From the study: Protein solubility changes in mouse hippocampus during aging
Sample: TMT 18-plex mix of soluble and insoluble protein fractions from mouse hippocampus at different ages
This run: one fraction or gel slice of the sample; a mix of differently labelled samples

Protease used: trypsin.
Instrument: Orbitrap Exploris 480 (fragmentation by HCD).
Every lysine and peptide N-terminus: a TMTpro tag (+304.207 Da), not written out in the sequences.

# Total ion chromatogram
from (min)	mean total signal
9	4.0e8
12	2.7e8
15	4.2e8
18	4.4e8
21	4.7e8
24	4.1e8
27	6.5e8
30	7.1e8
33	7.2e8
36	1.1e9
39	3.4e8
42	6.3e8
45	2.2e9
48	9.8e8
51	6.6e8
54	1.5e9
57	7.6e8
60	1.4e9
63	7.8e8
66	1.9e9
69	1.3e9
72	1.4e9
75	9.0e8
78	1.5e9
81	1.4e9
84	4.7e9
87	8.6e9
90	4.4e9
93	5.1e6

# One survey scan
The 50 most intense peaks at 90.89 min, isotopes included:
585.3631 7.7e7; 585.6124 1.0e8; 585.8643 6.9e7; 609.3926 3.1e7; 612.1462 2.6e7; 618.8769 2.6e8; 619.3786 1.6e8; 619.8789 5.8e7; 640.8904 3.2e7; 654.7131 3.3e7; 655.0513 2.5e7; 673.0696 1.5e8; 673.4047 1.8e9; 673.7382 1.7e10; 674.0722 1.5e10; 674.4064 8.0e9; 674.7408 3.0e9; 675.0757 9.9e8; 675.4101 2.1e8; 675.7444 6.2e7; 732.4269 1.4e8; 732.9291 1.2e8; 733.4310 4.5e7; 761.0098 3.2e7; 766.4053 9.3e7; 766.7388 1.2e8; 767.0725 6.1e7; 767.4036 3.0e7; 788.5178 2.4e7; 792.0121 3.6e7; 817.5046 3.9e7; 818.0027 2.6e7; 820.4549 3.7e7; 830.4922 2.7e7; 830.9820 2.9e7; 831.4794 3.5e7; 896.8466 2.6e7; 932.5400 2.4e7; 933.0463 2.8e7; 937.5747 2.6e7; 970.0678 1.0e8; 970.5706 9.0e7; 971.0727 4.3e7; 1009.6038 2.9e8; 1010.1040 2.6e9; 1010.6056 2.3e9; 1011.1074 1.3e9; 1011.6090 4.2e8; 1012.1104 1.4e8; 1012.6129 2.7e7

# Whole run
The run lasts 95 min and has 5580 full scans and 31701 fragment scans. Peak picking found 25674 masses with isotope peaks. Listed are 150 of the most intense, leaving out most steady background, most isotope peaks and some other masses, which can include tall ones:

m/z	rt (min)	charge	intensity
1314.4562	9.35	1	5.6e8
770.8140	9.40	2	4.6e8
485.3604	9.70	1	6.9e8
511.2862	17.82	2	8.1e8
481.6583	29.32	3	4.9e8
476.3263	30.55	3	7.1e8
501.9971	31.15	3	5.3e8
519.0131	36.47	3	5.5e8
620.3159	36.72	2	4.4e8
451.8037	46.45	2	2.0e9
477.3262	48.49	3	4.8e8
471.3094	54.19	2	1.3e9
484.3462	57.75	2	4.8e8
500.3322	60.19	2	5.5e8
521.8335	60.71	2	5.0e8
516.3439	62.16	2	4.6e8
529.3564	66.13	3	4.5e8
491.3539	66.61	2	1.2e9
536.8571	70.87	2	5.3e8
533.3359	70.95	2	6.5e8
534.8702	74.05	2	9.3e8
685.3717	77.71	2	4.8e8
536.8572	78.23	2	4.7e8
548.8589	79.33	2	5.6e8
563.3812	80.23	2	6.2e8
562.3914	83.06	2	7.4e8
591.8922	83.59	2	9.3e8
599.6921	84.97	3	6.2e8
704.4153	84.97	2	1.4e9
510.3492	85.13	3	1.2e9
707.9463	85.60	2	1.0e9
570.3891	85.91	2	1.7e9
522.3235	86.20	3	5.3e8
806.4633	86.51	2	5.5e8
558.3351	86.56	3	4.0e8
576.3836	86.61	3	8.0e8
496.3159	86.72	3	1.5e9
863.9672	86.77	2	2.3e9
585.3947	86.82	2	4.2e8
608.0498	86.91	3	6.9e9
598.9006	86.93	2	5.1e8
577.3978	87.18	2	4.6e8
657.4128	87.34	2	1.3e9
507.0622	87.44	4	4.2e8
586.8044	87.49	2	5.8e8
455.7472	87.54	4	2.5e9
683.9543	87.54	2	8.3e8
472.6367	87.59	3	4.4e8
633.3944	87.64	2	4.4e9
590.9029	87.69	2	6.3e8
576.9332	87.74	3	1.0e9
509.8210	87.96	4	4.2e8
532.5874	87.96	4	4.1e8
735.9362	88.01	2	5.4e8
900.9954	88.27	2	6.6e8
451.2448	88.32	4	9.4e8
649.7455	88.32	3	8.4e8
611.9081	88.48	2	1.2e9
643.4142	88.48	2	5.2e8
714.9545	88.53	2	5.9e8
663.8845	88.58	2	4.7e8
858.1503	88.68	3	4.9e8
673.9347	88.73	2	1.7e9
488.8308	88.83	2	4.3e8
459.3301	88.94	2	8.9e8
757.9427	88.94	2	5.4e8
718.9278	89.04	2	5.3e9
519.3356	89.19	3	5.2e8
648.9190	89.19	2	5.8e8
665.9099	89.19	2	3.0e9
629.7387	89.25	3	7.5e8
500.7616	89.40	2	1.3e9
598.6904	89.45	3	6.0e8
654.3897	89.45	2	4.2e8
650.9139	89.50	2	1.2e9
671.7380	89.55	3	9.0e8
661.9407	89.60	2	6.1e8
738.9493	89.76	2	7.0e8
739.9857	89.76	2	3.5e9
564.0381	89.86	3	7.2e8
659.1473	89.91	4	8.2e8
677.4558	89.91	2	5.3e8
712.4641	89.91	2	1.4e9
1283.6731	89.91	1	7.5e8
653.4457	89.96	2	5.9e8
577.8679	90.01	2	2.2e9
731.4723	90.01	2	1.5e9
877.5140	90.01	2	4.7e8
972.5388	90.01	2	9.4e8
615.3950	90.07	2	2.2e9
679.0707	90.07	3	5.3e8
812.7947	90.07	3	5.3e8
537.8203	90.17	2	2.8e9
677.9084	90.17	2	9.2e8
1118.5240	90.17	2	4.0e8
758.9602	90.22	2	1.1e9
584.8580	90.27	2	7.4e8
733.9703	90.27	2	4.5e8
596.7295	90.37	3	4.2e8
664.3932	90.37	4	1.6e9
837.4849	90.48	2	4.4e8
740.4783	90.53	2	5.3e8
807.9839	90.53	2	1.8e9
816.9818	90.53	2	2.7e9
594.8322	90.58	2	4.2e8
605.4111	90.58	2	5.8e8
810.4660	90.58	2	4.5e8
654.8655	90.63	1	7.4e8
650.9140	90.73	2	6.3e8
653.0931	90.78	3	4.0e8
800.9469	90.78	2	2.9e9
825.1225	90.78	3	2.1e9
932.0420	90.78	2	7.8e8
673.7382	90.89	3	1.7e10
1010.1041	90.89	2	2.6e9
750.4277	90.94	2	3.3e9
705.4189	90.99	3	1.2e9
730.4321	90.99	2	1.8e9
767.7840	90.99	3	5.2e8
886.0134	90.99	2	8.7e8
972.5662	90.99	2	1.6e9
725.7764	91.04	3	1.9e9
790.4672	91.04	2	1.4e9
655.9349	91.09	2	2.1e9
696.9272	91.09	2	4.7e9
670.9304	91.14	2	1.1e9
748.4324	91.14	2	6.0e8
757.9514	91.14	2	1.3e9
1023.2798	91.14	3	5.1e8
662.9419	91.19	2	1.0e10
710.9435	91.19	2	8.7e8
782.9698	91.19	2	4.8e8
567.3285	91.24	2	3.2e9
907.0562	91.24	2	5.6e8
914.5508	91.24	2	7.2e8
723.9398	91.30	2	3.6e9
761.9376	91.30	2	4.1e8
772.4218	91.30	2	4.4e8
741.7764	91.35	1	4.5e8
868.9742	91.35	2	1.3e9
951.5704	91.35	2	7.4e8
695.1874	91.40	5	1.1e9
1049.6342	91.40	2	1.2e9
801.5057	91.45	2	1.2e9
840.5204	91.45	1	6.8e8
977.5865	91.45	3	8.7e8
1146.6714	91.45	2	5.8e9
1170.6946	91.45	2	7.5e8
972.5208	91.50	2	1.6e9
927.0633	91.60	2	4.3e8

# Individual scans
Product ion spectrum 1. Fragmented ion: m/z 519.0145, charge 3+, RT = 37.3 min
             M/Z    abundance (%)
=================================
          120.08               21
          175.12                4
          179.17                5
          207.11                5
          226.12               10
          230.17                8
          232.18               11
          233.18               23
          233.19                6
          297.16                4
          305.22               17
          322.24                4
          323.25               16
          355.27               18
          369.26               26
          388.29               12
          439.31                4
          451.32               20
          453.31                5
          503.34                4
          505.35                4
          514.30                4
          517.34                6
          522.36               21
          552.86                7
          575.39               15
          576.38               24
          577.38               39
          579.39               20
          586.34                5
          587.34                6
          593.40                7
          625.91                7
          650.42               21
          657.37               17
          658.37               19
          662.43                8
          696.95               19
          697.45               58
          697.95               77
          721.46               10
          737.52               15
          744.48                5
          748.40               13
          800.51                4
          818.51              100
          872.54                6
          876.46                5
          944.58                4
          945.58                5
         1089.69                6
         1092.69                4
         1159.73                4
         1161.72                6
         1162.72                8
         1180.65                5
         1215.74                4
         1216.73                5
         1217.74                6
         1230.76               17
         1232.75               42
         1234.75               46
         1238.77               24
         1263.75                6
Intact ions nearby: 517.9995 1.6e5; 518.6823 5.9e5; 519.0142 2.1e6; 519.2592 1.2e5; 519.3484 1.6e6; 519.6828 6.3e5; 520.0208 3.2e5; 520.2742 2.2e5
Ion assignments: {"y6": 818.51, "b1^2+": 369.26, "y4": 650.42, "y2": 522.36, "y1": 451.32, "intact tag": 305.22, "b1": 737.52, "int. PAG": 226.12, "y5": 721.46, "b6^2+": 552.86, "y3": 593.40, "b5^2+": 517.34, "b3^2+": 453.31, "int. PAGA": 297.16}
Rank 1: KPAGAAK (99%)
From: Histone H1.4 (H1-4, P43274) (or a close relative)

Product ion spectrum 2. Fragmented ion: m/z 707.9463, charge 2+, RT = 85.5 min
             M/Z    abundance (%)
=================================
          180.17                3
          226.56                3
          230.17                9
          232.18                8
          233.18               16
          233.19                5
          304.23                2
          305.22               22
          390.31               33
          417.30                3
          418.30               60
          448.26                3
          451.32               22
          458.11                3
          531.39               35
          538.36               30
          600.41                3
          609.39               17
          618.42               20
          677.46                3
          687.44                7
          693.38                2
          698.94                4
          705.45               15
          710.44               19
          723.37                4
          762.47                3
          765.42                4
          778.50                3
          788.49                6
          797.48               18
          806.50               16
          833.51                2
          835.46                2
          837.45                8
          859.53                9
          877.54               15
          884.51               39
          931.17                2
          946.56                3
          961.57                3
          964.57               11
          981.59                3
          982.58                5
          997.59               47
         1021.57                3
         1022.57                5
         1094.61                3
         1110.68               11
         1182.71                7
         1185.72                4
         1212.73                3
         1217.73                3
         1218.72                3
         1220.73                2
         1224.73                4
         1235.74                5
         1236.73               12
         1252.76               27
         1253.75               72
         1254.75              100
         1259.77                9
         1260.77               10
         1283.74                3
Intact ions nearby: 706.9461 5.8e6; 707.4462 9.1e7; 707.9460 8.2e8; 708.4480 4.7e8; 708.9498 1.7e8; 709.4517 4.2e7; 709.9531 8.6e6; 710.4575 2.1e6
Ion assignments: {"b1": 418.30, "y7": 997.59, "y6": 884.51, "b2": 531.39, "a1": 390.31, "y2": 538.36, "intact tag": 305.22, "y1": 451.32, "b3": 618.42, "y4": 710.44, "y5": 797.48, "y3": 609.39, "b5": 806.50, "b6": 877.54, "b4": 705.45, "b7": 964.57, "b6-H2O": 859.53, "b4-H2O": 687.44, "b5-H2O": 788.49, "precursor-H2O^2+": 698.94, "a5": 778.50, "b3-H2O": 600.41, "b7-H2O": 946.56, "a4": 677.46}
Rank 1: ILSSTASK (99%)
From: Alpha-internexin (Ina, P46660)

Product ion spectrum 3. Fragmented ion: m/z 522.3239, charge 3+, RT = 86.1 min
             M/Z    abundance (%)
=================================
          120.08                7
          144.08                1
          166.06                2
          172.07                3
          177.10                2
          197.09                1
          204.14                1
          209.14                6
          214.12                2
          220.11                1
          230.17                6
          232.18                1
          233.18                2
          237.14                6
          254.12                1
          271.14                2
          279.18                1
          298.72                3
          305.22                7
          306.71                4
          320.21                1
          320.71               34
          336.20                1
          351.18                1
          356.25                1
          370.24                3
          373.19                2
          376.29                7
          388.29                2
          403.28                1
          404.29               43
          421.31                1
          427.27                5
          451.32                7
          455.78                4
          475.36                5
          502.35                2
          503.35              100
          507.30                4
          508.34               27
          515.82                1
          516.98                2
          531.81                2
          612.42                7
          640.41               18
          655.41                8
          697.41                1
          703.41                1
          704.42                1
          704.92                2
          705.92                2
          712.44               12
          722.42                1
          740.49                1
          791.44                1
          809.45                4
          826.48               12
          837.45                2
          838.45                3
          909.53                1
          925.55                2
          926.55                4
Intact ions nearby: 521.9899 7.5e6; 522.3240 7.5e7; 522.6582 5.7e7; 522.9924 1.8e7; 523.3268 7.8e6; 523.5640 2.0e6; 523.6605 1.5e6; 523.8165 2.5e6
Ion assignments: {"b2": 503.35, "b1": 404.29, "b3^2+": 320.71, "y2": 508.34, "b3": 640.41, "y5": 826.48, "y4": 712.44, "y3": 655.41, "intact tag": 305.22, "a3": 612.42, "a1": 376.29, "imm. F": 120.08, "y1": 451.32, "int. VH": 237.14, "int. VH-CO": 209.14, "a2": 475.36, "b5^2+": 427.27, "b6^2+": 455.78, "y5-NH3": 809.45, "int. NG": 172.07, "b4^2+": 370.24, "int. VN": 214.12, "y6": 925.55, "int. VNG": 271.14, "y7^2+": 531.81, "int. VHV": 336.20, "int. HVN": 351.18, "int. NG-CO": 144.08}
Rank 1: VVHVNGFGK (99%)
From: Dihydrolipoyl dehydrogenase, mitochondrial (Dld, O08749)

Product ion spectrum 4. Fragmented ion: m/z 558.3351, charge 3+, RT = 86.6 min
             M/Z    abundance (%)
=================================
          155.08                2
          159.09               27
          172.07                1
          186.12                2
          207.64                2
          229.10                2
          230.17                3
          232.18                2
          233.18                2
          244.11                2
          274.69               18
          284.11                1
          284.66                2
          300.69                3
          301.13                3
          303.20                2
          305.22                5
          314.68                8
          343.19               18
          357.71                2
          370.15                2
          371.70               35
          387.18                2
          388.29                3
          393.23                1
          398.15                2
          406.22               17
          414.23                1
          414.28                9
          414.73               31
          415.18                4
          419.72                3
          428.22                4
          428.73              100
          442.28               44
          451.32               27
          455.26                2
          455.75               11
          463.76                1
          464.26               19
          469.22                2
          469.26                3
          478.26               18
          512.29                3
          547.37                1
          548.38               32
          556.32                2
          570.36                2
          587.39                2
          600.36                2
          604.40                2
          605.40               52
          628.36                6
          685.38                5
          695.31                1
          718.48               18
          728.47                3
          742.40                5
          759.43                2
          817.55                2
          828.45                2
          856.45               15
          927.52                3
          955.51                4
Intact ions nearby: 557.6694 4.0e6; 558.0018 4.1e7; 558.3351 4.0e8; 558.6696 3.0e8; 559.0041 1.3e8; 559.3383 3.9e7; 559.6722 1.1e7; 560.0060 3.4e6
Ion assignments: {"b5^2+": 428.73, "y3": 605.40, "b1": 442.28, "b4^2+": 371.70, "y2": 548.38, "y1": 451.32, "imm. W": 159.09, "b6^2+": 478.26, "b3^2+": 343.19, "y2^2+": 274.69, "y4": 718.48, "b5": 856.45, "a1": 414.28, "b2^2+": 314.68, "b2": 628.36, "b4": 742.40, "b3": 685.38, "intact tag": 305.22, "int. WGGN": 415.18, "b6": 955.51, "a6": 927.52, "int. WGG": 301.13, "b5-H2O^2+": 419.72, "b6-H2O^2+": 469.26, "int. WG": 244.11, "a5": 828.45, "a2": 600.36, "y3-H2O": 587.39, "int. GP": 155.08, "int. GGN": 229.10, "y3^2+": 303.20, "y5": 817.55, "int. GN": 172.07}
Rank 1: HWGGNVLGPK (99%)
From: Large ribosomal subunit protein eL8 (Rpl7a, P12970)

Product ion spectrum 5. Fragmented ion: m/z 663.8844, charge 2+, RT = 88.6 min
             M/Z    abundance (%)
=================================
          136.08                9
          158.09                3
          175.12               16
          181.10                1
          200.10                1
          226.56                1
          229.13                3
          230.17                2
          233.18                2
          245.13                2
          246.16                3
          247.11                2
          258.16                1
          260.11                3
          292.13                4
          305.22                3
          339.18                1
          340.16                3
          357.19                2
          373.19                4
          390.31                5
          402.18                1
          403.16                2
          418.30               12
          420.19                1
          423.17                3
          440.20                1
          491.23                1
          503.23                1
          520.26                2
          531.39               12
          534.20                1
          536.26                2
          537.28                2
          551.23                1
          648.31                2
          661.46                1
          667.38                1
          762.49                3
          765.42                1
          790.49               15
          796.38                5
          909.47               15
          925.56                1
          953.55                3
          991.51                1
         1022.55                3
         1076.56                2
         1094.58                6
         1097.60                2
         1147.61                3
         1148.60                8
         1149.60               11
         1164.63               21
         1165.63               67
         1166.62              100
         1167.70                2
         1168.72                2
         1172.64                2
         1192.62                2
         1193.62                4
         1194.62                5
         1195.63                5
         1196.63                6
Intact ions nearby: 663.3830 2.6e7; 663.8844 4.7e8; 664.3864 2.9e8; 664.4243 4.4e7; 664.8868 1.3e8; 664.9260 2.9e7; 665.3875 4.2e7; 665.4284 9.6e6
Ion assignments: {"y1": 175.12, "y7": 909.47, "b4": 790.49, "b1": 418.30, "b2": 531.39, "imm. Y": 136.08, "a1": 390.31, "y6": 796.38, "int. LMQ": 373.19, "b5": 953.55, "int. MQY": 423.17, "y2": 246.16, "a4": 762.49, "intact tag": 305.22, "y2-NH3": 229.13, "y1-NH3": 158.09, "y4": 537.28, "y3-NH3": 357.19, "int. LMQY": 536.26, "y5-NH3": 648.31, "y4-NH3": 520.26, "int. QYQ": 420.19, "a5": 925.56, "int. QYQA": 491.23, "int. MQYQ": 551.23}
Rank 1: ILMQYQAR (99%)
From: Ras/Rap GTPase-activating protein SynGAP (Syngap1, F6SEU4)

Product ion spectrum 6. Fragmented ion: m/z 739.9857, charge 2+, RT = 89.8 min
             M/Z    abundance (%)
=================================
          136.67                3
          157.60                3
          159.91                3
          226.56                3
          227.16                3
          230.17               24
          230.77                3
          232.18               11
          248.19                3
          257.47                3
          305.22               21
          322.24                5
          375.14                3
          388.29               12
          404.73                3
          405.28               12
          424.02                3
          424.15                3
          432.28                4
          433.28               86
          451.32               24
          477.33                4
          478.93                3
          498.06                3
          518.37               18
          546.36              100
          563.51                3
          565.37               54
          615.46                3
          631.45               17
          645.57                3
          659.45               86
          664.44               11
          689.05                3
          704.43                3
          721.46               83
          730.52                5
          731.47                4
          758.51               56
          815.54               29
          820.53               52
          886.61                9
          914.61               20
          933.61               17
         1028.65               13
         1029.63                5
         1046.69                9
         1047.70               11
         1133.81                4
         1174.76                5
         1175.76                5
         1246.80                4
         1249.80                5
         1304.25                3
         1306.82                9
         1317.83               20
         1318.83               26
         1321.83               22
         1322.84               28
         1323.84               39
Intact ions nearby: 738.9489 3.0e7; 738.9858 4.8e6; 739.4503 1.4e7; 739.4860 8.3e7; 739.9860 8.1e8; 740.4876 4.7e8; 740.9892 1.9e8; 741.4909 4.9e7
Ion assignments: {"b2": 546.36, "b3": 659.45, "b1": 433.28, "y4": 721.46, "b4": 758.51, "y2": 565.37, "y5": 820.53, "b5": 815.54, "y1": 451.32, "intact tag": 305.22, "b6": 914.61, "a2": 518.37, "a3": 631.45, "y6": 933.61, "b7": 1028.65, "a1": 405.28, "y7 isotope": 1047.70, "y3": 664.44, "y7": 1046.69, "a6": 886.61, "a4": 730.52, "precursor-NH3^2+": 731.47, "y4-NH3": 704.43}
Rank 1: QLIVGVNK (85%); alternatively QILVGVNK (15%)
These differ only by I and L, which have the same mass.
From: Elongation factor 1-alpha 2 (Eef1a2, P62631) (or a close relative)

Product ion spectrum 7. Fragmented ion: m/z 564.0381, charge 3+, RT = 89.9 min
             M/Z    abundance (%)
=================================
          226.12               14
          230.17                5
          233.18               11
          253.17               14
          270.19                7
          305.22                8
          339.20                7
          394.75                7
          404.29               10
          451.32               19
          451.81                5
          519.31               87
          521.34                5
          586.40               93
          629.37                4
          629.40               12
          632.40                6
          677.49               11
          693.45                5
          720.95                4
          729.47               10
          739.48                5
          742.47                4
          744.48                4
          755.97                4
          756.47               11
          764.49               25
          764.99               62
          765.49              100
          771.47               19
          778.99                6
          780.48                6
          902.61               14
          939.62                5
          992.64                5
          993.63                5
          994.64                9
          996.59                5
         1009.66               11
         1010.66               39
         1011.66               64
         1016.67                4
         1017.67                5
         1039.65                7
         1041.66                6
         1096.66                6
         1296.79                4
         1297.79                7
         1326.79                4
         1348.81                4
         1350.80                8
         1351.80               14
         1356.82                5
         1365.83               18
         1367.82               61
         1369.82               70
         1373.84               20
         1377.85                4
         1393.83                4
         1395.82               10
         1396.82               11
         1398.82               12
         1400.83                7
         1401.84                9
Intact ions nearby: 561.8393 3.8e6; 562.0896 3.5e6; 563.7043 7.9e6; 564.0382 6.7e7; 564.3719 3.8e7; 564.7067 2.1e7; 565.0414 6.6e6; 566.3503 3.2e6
Ion assignments: {"y7^2+": 586.40, "b2": 519.31, "b4-NH3": 771.47, "y1": 451.32, "y5": 902.61, "y3": 677.49, "b1": 404.29, "intact tag": 305.22, "b4^2+": 394.75, "int. PQL": 339.20, "b3": 632.40, "b6-NH3": 996.59, "y5^2+": 451.81, "y6-NH3^2+": 521.34}
Rank 1: VDIRPQLLK (98%)
From: Heterochromatin protein 1-binding protein 3 (Hp1bp3, Q3TEA8)

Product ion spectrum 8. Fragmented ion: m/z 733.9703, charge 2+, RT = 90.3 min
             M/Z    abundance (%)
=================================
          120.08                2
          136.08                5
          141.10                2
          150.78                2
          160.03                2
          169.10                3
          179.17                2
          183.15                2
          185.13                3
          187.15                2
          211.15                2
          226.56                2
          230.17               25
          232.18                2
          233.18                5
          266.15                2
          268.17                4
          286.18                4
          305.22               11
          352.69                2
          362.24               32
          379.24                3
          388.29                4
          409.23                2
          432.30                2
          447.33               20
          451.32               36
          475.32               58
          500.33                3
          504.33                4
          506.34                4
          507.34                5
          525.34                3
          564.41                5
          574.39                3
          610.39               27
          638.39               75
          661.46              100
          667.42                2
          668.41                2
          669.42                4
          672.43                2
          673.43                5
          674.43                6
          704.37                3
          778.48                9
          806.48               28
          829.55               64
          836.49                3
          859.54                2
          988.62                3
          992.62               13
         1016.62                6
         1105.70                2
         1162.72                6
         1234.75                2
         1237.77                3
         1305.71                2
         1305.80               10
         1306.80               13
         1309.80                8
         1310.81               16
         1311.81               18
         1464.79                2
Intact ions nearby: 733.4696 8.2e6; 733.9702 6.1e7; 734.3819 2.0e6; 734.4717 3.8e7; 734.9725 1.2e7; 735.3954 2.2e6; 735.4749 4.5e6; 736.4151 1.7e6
Ion assignments: {"y3": 661.46, "b3": 638.39, "y5": 829.55, "b2": 475.32, "y1": 451.32, "b1": 362.24, "b5": 806.48, "a3": 610.39, "a2": 447.33, "y6": 992.62, "intact tag": 305.22, "a5": 778.48, "b7": 1016.62, "imm. Y": 136.08, "y2": 564.41, "int. PA": 169.10, "int. PAPL": 379.24, "a7": 988.62, "int. PAP": 266.15, "int. PL-CO": 183.15, "int. PL": 211.15, "int. PA-CO": 141.10, "y7": 1105.70}
Rank 1: GLYPAPLK (99%)
From: Trifunctional enzyme subunit alpha, mitochondrial (Hadha, Q8BMS1)

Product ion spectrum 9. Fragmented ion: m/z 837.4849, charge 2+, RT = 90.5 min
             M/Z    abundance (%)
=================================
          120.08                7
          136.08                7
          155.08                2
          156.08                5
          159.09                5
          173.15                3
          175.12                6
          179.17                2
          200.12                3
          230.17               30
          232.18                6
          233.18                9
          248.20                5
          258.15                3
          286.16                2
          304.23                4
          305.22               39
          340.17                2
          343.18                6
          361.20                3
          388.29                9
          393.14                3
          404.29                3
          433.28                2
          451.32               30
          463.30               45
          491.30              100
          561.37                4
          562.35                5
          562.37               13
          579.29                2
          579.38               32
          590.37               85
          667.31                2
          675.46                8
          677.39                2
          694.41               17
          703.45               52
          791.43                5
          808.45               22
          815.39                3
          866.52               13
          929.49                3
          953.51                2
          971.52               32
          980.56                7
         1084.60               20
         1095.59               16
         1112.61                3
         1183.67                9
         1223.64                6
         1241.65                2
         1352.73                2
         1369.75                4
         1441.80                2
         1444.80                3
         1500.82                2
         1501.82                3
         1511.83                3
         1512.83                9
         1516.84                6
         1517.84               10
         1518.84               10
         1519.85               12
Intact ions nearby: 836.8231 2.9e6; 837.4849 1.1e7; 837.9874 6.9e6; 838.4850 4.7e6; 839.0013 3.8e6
Ion assignments: {"b1": 491.30, "b2": 590.37, "b3": 703.45, "a1": 463.30, "intact tag": 305.22, "y5": 971.52, "y2": 579.38, "y1": 451.32, "y4": 808.45, "y6": 1084.60, "y3": 694.41, "b6": 1095.59, "b4": 866.52, "a2": 562.37, "y7": 1183.67, "a3": 675.46, "b5": 980.56, "imm. Y": 136.08, "b7": 1223.64, "imm. W": 159.09, "y4-NH3": 791.43, "y2-NH3": 562.35, "y2-H2O": 561.37, "int. YND": 393.14, "y5-H2O": 953.51, "y3-NH3": 677.39}
Rank 1: WVIYNDQK (99%)
From: Ubiquitin carboxyl-terminal hydrolase 5 (Usp5, P56399)

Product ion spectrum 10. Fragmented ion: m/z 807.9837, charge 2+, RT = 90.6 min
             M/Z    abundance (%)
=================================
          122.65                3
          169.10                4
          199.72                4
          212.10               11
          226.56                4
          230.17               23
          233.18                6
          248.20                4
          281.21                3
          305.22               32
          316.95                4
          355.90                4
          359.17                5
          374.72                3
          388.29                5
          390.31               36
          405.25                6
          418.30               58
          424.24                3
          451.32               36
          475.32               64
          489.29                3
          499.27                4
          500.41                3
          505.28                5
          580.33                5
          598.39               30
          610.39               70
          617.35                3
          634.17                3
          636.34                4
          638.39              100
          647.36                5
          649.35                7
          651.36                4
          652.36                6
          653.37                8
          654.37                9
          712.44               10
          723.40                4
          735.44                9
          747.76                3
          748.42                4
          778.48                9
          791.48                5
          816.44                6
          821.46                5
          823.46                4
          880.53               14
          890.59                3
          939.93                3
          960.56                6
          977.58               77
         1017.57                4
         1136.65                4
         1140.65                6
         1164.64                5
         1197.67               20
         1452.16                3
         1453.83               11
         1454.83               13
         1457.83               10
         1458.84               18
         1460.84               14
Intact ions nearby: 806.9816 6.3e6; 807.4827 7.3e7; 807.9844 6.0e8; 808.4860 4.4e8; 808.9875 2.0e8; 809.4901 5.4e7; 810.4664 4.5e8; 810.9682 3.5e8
Ion assignments: {"b3": 638.39, "y6": 977.58, "a3": 610.39, "b2": 475.32, "b1": 418.30, "y1": 451.32, "a1": 390.31, "intact tag": 305.22, "y2": 598.39, "y8": 1197.67, "y5": 880.53, "int. PN": 212.10, "y3": 712.44, "b4": 735.44, "y4^2+": 405.25, "y7": 1140.65, "y6-NH3": 960.56, "int. PNF": 359.17, "b8": 1164.64, "y4-H2O": 791.48, "b7": 1017.57, "a8": 1136.65, "int. PA": 169.10, "y6^2+": 489.29}
Rank 1: IGYPAPNFK (99%)
From: Peroxiredoxin-1 (Prdx1, P35700)

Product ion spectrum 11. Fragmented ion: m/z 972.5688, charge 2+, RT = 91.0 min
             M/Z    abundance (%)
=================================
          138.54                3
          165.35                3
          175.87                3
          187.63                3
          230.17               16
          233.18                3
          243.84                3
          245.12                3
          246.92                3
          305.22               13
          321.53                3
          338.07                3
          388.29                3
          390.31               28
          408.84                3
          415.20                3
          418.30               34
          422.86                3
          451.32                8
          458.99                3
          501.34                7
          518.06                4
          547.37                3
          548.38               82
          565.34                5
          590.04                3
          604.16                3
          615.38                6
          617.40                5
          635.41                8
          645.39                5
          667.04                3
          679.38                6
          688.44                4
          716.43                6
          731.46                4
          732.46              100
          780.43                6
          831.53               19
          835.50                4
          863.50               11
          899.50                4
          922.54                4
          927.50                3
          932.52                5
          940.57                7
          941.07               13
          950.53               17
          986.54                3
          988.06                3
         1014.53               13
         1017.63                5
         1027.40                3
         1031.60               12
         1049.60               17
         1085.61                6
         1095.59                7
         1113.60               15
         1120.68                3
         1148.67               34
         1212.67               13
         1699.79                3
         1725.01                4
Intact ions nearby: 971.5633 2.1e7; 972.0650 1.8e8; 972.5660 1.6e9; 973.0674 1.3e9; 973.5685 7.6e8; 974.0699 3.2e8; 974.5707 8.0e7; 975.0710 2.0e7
Ion assignments: {"y4": 732.46, "y2": 548.38, "b1": 418.30, "b8-CH4SO": 1148.67, "a1": 390.31, "y5": 831.53, "b6-CH4SO": 950.53, "b7-CH4SO": 1049.60, "b7": 1113.60, "b8": 1212.67, "b6": 1014.53, "intact tag": 305.22, "precursor-CH4SO^2+ isotope": 941.07, "b5-CH4SO": 863.50, "y3": 635.41, "y1": 451.32, "b2-CH4SO": 501.34, "b7-H2O": 1095.59, "precursor-CH4SO^2+": 940.57, "b4-CH4SO": 716.43, "b3-CH4SO": 615.38, "b3": 679.38, "b4": 780.43, "a7": 1085.61, "b2": 565.34, "y7": 1017.63, "y3-H2O": 617.40, "a5": 899.50, "b5": 927.50, "a6": 986.54}
Rank 1: IM(ox)NTFSVVPSPK (99%)
From: Tubulin beta-4B chain (Tubb4b, P68372) (or a close relative)

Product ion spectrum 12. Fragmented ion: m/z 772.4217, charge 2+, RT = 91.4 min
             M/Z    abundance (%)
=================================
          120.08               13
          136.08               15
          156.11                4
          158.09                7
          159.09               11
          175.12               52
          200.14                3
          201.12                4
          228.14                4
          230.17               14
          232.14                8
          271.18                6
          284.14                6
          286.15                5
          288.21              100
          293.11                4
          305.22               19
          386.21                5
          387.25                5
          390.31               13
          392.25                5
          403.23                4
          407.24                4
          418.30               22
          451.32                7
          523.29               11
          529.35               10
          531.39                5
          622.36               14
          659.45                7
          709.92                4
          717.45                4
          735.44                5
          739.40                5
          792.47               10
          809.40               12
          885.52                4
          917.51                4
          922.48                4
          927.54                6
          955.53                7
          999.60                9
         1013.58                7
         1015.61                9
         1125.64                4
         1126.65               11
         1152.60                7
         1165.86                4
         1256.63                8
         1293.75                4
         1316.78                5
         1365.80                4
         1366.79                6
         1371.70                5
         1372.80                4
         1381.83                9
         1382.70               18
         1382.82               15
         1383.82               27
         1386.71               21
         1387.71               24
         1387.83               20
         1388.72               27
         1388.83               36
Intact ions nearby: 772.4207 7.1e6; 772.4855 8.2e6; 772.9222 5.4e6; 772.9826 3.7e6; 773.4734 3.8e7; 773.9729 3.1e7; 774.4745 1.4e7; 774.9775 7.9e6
Ion assignments: {"y2": 288.21, "y1": 175.12, "intact tag": 305.22, "imm. Y": 136.08, "b3": 622.36, "y6": 809.40, "imm. W": 159.09, "b2": 523.29, "b5": 792.47, "b8": 1256.63, "y1-NH3": 158.09, "b6": 955.53, "y9": 1152.60, "y2-NH3": 271.18, "a6": 927.54, "y3-NH3": 386.21, "b4": 735.44, "b1": 392.25, "y3": 403.23, "y7": 922.48}
Rank 1: SMVLGYWDIR (99%)
From: Glutathione S-transferase Mu 5 (Gstm5, P48774)

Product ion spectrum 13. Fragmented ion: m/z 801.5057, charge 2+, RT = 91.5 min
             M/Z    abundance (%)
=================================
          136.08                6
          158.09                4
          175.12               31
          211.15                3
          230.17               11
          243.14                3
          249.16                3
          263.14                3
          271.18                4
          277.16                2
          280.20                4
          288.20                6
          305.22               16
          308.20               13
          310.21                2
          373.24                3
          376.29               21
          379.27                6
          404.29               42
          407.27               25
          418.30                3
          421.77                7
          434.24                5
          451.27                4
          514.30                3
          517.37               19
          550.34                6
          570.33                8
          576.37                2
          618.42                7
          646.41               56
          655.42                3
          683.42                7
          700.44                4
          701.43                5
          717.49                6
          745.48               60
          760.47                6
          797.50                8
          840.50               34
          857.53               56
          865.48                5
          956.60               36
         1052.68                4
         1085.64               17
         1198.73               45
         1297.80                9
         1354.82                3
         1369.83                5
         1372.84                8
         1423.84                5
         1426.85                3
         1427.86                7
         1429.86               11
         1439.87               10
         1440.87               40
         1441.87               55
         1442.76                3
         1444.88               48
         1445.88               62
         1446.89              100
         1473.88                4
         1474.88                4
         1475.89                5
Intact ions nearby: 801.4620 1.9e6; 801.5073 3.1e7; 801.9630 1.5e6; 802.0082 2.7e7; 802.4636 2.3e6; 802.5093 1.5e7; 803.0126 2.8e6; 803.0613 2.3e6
Ion assignments: {"b4": 745.48, "b3": 646.41, "y7": 857.53, "y10": 1198.73, "b1": 404.29, "y8": 956.60, "y7-NH3": 840.50, "y1": 175.12, "int. VPPI": 407.27, "a1": 376.29, "b2": 517.37, "y9": 1085.64, "intact tag": 305.22, "int. PPI": 308.20, "int. PPIVY": 570.33, "int. PPIVYL": 683.42, "a3": 618.42, "y6": 760.47, "y4": 550.34, "a4": 717.49, "imm. Y": 136.08, "y2": 288.20, "y3-NH3": 434.24, "y3": 451.27, "b7": 1052.68, "y1-NH3": 158.09, "y2-NH3": 271.18, "int. LE": 243.14, "int. YL-CO": 249.16, "int. PI": 211.15, "int. VY": 263.14, "int. PIV": 310.21, "int. YL": 277.16}
Rank 1: VLEVPPIVYLR (99%)
From: Cytosolic acyl coenzyme A thioester hydrolase (Acot7, Q91V12)

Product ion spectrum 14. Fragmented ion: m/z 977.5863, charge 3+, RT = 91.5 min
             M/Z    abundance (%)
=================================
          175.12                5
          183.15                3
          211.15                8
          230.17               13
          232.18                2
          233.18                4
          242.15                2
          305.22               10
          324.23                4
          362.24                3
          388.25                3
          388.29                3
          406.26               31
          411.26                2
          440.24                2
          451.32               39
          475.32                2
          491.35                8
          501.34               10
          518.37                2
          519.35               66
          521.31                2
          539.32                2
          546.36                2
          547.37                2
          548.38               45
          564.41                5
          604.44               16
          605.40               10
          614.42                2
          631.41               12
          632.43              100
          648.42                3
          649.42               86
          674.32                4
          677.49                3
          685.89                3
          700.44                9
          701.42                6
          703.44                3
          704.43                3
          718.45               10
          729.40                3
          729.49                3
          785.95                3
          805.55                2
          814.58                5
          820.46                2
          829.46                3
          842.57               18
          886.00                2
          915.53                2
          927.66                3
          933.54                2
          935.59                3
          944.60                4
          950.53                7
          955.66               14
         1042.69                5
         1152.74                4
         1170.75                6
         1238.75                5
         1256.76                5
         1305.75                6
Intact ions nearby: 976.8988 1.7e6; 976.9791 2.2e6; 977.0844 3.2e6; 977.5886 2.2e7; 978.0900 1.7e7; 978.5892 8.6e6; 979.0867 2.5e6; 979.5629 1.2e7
Ion assignments: {"y1": 451.32, "intact tag": 305.22, "b12^2+": 950.53, "y2": 564.41, "y3": 677.49, "b7^2+": 685.89, "b10^2+": 829.46, "b8^2+": 729.40, "b9^2+": 785.95, "b10-H2O^2+": 820.46, "b11^2+": 886.00, "y4": 805.55}
Rank 1: ANKEFGDSLSLEILQIIK (90%)
From: Signal recognition particle subunit SRP68 (Srp68, Q8BMA6)

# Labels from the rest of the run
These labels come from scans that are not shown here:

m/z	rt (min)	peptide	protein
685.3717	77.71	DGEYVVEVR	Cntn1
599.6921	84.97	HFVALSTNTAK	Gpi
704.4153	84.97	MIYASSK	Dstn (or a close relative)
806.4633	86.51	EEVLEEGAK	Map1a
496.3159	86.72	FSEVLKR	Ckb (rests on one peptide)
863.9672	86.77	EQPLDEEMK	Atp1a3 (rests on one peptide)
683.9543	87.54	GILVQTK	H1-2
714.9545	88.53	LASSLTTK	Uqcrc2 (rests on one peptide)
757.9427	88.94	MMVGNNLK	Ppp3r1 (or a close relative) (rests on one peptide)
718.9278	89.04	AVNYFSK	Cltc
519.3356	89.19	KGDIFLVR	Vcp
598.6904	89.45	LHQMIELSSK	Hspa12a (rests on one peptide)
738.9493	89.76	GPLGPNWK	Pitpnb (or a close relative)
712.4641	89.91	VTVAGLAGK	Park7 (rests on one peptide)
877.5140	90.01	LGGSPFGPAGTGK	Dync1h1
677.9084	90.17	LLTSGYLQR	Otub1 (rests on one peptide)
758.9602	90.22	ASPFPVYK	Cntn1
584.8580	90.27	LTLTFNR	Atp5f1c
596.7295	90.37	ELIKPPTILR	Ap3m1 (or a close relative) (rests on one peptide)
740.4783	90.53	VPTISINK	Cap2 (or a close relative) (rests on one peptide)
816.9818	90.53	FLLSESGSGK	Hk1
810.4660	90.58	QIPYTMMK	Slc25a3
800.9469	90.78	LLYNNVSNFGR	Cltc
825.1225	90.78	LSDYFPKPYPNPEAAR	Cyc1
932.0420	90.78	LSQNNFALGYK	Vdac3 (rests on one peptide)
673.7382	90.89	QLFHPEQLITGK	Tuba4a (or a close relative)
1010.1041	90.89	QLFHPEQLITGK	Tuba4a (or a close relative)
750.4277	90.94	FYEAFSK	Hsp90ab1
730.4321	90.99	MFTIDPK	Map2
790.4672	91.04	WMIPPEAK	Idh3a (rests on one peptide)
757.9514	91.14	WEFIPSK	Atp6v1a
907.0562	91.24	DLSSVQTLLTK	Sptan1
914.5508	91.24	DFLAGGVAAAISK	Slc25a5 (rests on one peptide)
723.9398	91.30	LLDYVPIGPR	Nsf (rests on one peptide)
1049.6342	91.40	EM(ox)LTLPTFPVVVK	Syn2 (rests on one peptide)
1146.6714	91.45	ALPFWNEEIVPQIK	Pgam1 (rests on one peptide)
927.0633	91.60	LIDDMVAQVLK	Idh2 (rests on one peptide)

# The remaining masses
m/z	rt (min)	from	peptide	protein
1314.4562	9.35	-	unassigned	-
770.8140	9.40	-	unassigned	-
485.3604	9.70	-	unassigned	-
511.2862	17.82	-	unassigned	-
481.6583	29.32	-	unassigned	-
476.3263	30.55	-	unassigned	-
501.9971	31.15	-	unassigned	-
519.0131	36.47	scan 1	KPAGAAK	H1-4 (or a close relative)
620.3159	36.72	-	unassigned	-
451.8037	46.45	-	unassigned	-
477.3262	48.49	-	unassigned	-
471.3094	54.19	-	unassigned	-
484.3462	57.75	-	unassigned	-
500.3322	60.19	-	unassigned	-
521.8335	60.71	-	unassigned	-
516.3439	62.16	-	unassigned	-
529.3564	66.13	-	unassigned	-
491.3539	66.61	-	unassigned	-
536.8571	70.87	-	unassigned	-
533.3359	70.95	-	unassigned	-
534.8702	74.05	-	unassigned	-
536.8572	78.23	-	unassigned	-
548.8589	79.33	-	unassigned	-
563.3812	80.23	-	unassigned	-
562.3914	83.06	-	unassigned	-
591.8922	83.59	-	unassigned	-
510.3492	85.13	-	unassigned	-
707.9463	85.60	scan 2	ILSSTASK	Ina
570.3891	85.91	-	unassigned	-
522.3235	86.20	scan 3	VVHVNGFGK	Dld
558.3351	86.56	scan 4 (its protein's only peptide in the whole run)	HWGGNVLGPK	Rpl7a (rests on one peptide)
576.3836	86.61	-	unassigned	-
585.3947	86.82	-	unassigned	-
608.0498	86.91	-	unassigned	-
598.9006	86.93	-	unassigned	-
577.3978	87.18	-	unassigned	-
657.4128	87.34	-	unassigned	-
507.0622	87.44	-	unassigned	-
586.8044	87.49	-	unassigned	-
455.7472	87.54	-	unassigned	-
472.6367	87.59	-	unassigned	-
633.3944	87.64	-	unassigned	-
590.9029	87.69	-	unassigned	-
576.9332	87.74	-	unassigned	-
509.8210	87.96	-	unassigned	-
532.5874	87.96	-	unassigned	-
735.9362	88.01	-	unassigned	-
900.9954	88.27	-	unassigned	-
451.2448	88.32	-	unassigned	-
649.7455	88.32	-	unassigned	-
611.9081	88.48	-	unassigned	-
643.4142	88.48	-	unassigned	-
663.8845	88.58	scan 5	ILMQYQAR	Syngap1
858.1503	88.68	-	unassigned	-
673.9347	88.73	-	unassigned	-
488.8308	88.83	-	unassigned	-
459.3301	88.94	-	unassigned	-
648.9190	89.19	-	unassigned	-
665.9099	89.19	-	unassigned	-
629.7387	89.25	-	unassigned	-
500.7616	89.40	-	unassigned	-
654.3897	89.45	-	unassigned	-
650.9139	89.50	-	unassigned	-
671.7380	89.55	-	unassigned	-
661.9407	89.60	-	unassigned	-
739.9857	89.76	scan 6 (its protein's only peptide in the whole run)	QLIVGVNK	Eef1a2 (or a close relative) (rests on one peptide)
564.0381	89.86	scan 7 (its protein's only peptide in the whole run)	VDIRPQLLK	Hp1bp3 (rests on one peptide)
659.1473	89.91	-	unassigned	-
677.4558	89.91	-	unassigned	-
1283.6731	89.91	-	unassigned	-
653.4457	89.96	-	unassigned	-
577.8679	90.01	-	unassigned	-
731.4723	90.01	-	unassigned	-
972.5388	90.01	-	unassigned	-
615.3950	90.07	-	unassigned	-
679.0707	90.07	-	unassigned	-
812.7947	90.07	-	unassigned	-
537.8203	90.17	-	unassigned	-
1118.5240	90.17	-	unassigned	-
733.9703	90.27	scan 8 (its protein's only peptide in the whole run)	GLYPAPLK	Hadha (rests on one peptide)
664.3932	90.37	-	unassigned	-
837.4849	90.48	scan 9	WVIYNDQK	Usp5
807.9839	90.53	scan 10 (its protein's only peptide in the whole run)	IGYPAPNFK	Prdx1 (rests on one peptide)
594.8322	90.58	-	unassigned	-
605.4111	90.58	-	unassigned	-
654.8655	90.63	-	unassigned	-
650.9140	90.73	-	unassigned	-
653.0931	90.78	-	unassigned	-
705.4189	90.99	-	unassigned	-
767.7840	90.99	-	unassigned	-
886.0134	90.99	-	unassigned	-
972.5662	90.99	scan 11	IM(ox)NTFSVVPSPK	Tubb4b (or a close relative)
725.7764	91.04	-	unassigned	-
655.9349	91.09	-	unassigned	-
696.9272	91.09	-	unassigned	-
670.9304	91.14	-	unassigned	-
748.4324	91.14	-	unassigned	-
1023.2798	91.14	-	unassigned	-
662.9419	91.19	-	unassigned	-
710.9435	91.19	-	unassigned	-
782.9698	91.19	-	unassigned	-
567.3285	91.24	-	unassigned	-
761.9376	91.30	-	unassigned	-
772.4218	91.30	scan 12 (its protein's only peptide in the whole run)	SMVLGYWDIR	Gstm5 (rests on one peptide)
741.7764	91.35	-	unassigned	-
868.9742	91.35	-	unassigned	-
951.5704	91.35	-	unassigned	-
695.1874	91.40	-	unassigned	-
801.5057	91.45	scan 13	VLEVPPIVYLR	Acot7
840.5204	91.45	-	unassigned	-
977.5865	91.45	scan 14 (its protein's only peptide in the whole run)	ANKEFGDSLSLEILQIIK	Srp68 (rests on one peptide)
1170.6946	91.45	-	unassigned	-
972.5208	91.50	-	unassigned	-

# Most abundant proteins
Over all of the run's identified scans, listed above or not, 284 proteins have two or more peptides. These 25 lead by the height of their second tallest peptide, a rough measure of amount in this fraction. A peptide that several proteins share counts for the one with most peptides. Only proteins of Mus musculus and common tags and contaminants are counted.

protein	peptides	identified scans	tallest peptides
Clathrin heavy chain 1 (Cltc, Q68FD5)	3	4	5.3e9 2.9e9 1.5e8
Tubulin beta-4B chain (Tubb4b, P68372) (or a close relative)	4	8	4.7e9 1.6e9 3.0e7
Contactin-1 (Cntn1, P12960)	2	14	1.1e9 4.8e8
Solute carrier family 25 member 3 (Slc25a3, Q8VEM8)	2	5	6.0e8 4.5e8
Histone H1.4 (H1-4, P43274)	3	16	5.5e8 3.2e8 1.7e7
Actin, cytoplasmic 2 (Actg1, P63260) (or a close relative)	6	41	7.2e8 2.7e8 1.4e8
Dihydrolipoyl dehydrogenase, mitochondrial (Dld, O08749)	2	3	5.3e8 2.6e8
Cytoplasmic FMR1-interacting protein 2 (Cyfip2, Q5SQX6)	4	18	3.1e8 2.4e8 6.7e7
Tubulin alpha-4A chain (Tuba4a, P68368) (or a close relative)	3	9	1.7e10 2.2e8 1.4e8
Histone H1.2 (H1-2, P15864)	2	5	8.3e8 2.0e8
Brevican core protein (Bcan, Q61361)	3	3	3.5e8 1.9e8 5.6e5
Cytochrome c1, heme protein, mitochondrial (Cyc1, Q9D0M3)	2	25	2.1e9 1.7e8
Microtubule-associated protein 2 (Map2, P20357)	6	14	1.8e9 1.3e8 3.3e6
AP-2 complex subunit alpha-1 (Ap2a1, P17426)	3	6	1.3e8 1.3e8 7.9e6
Stress-induced-phosphoprotein 1 (Stip1, Q60864)	2	2	5.1e8 1.3e8
14-3-3 protein zeta/delta (Ywhaz, P63101)	2	4	5.3e9 1.0e8
Paraspeckle component 1 (Pspc1, Q8R326)	2	2	1.0e8 9.9e7
Protein bassoon (Bsn, O88737)	7	53	2.1e8 9.2e7 8.2e6
Syntaxin-binding protein 1 (Stxbp1, O08599)	4	54	2.3e8 8.9e7 8.1e5
Mitochondrial 2-oxoglutarate/malate carrier protein (Slc25a11, Q9CR62)	2	2	2.6e8 8.7e7
Neurofilament light polypeptide (Nefl, P08551)	3	22	3.8e8 8.5e7 5.7e6
Dihydropyrimidinase-related protein 2 (Dpysl2, O08553)	2	3	1.4e8 7.4e7
Glycerol-3-phosphate dehydrogenase, mitochondrial (Gpd2, Q64521)	3	6	2.6e8 6.9e7 9.1e5
T-complex protein 1 subunit eta (Cct7, P80313)	2	11	2.3e8 6.1e7
Transitional endoplasmic reticulum ATPase (Vcp, Q01853)	7	22	5.2e8 5.9e7 1.3e7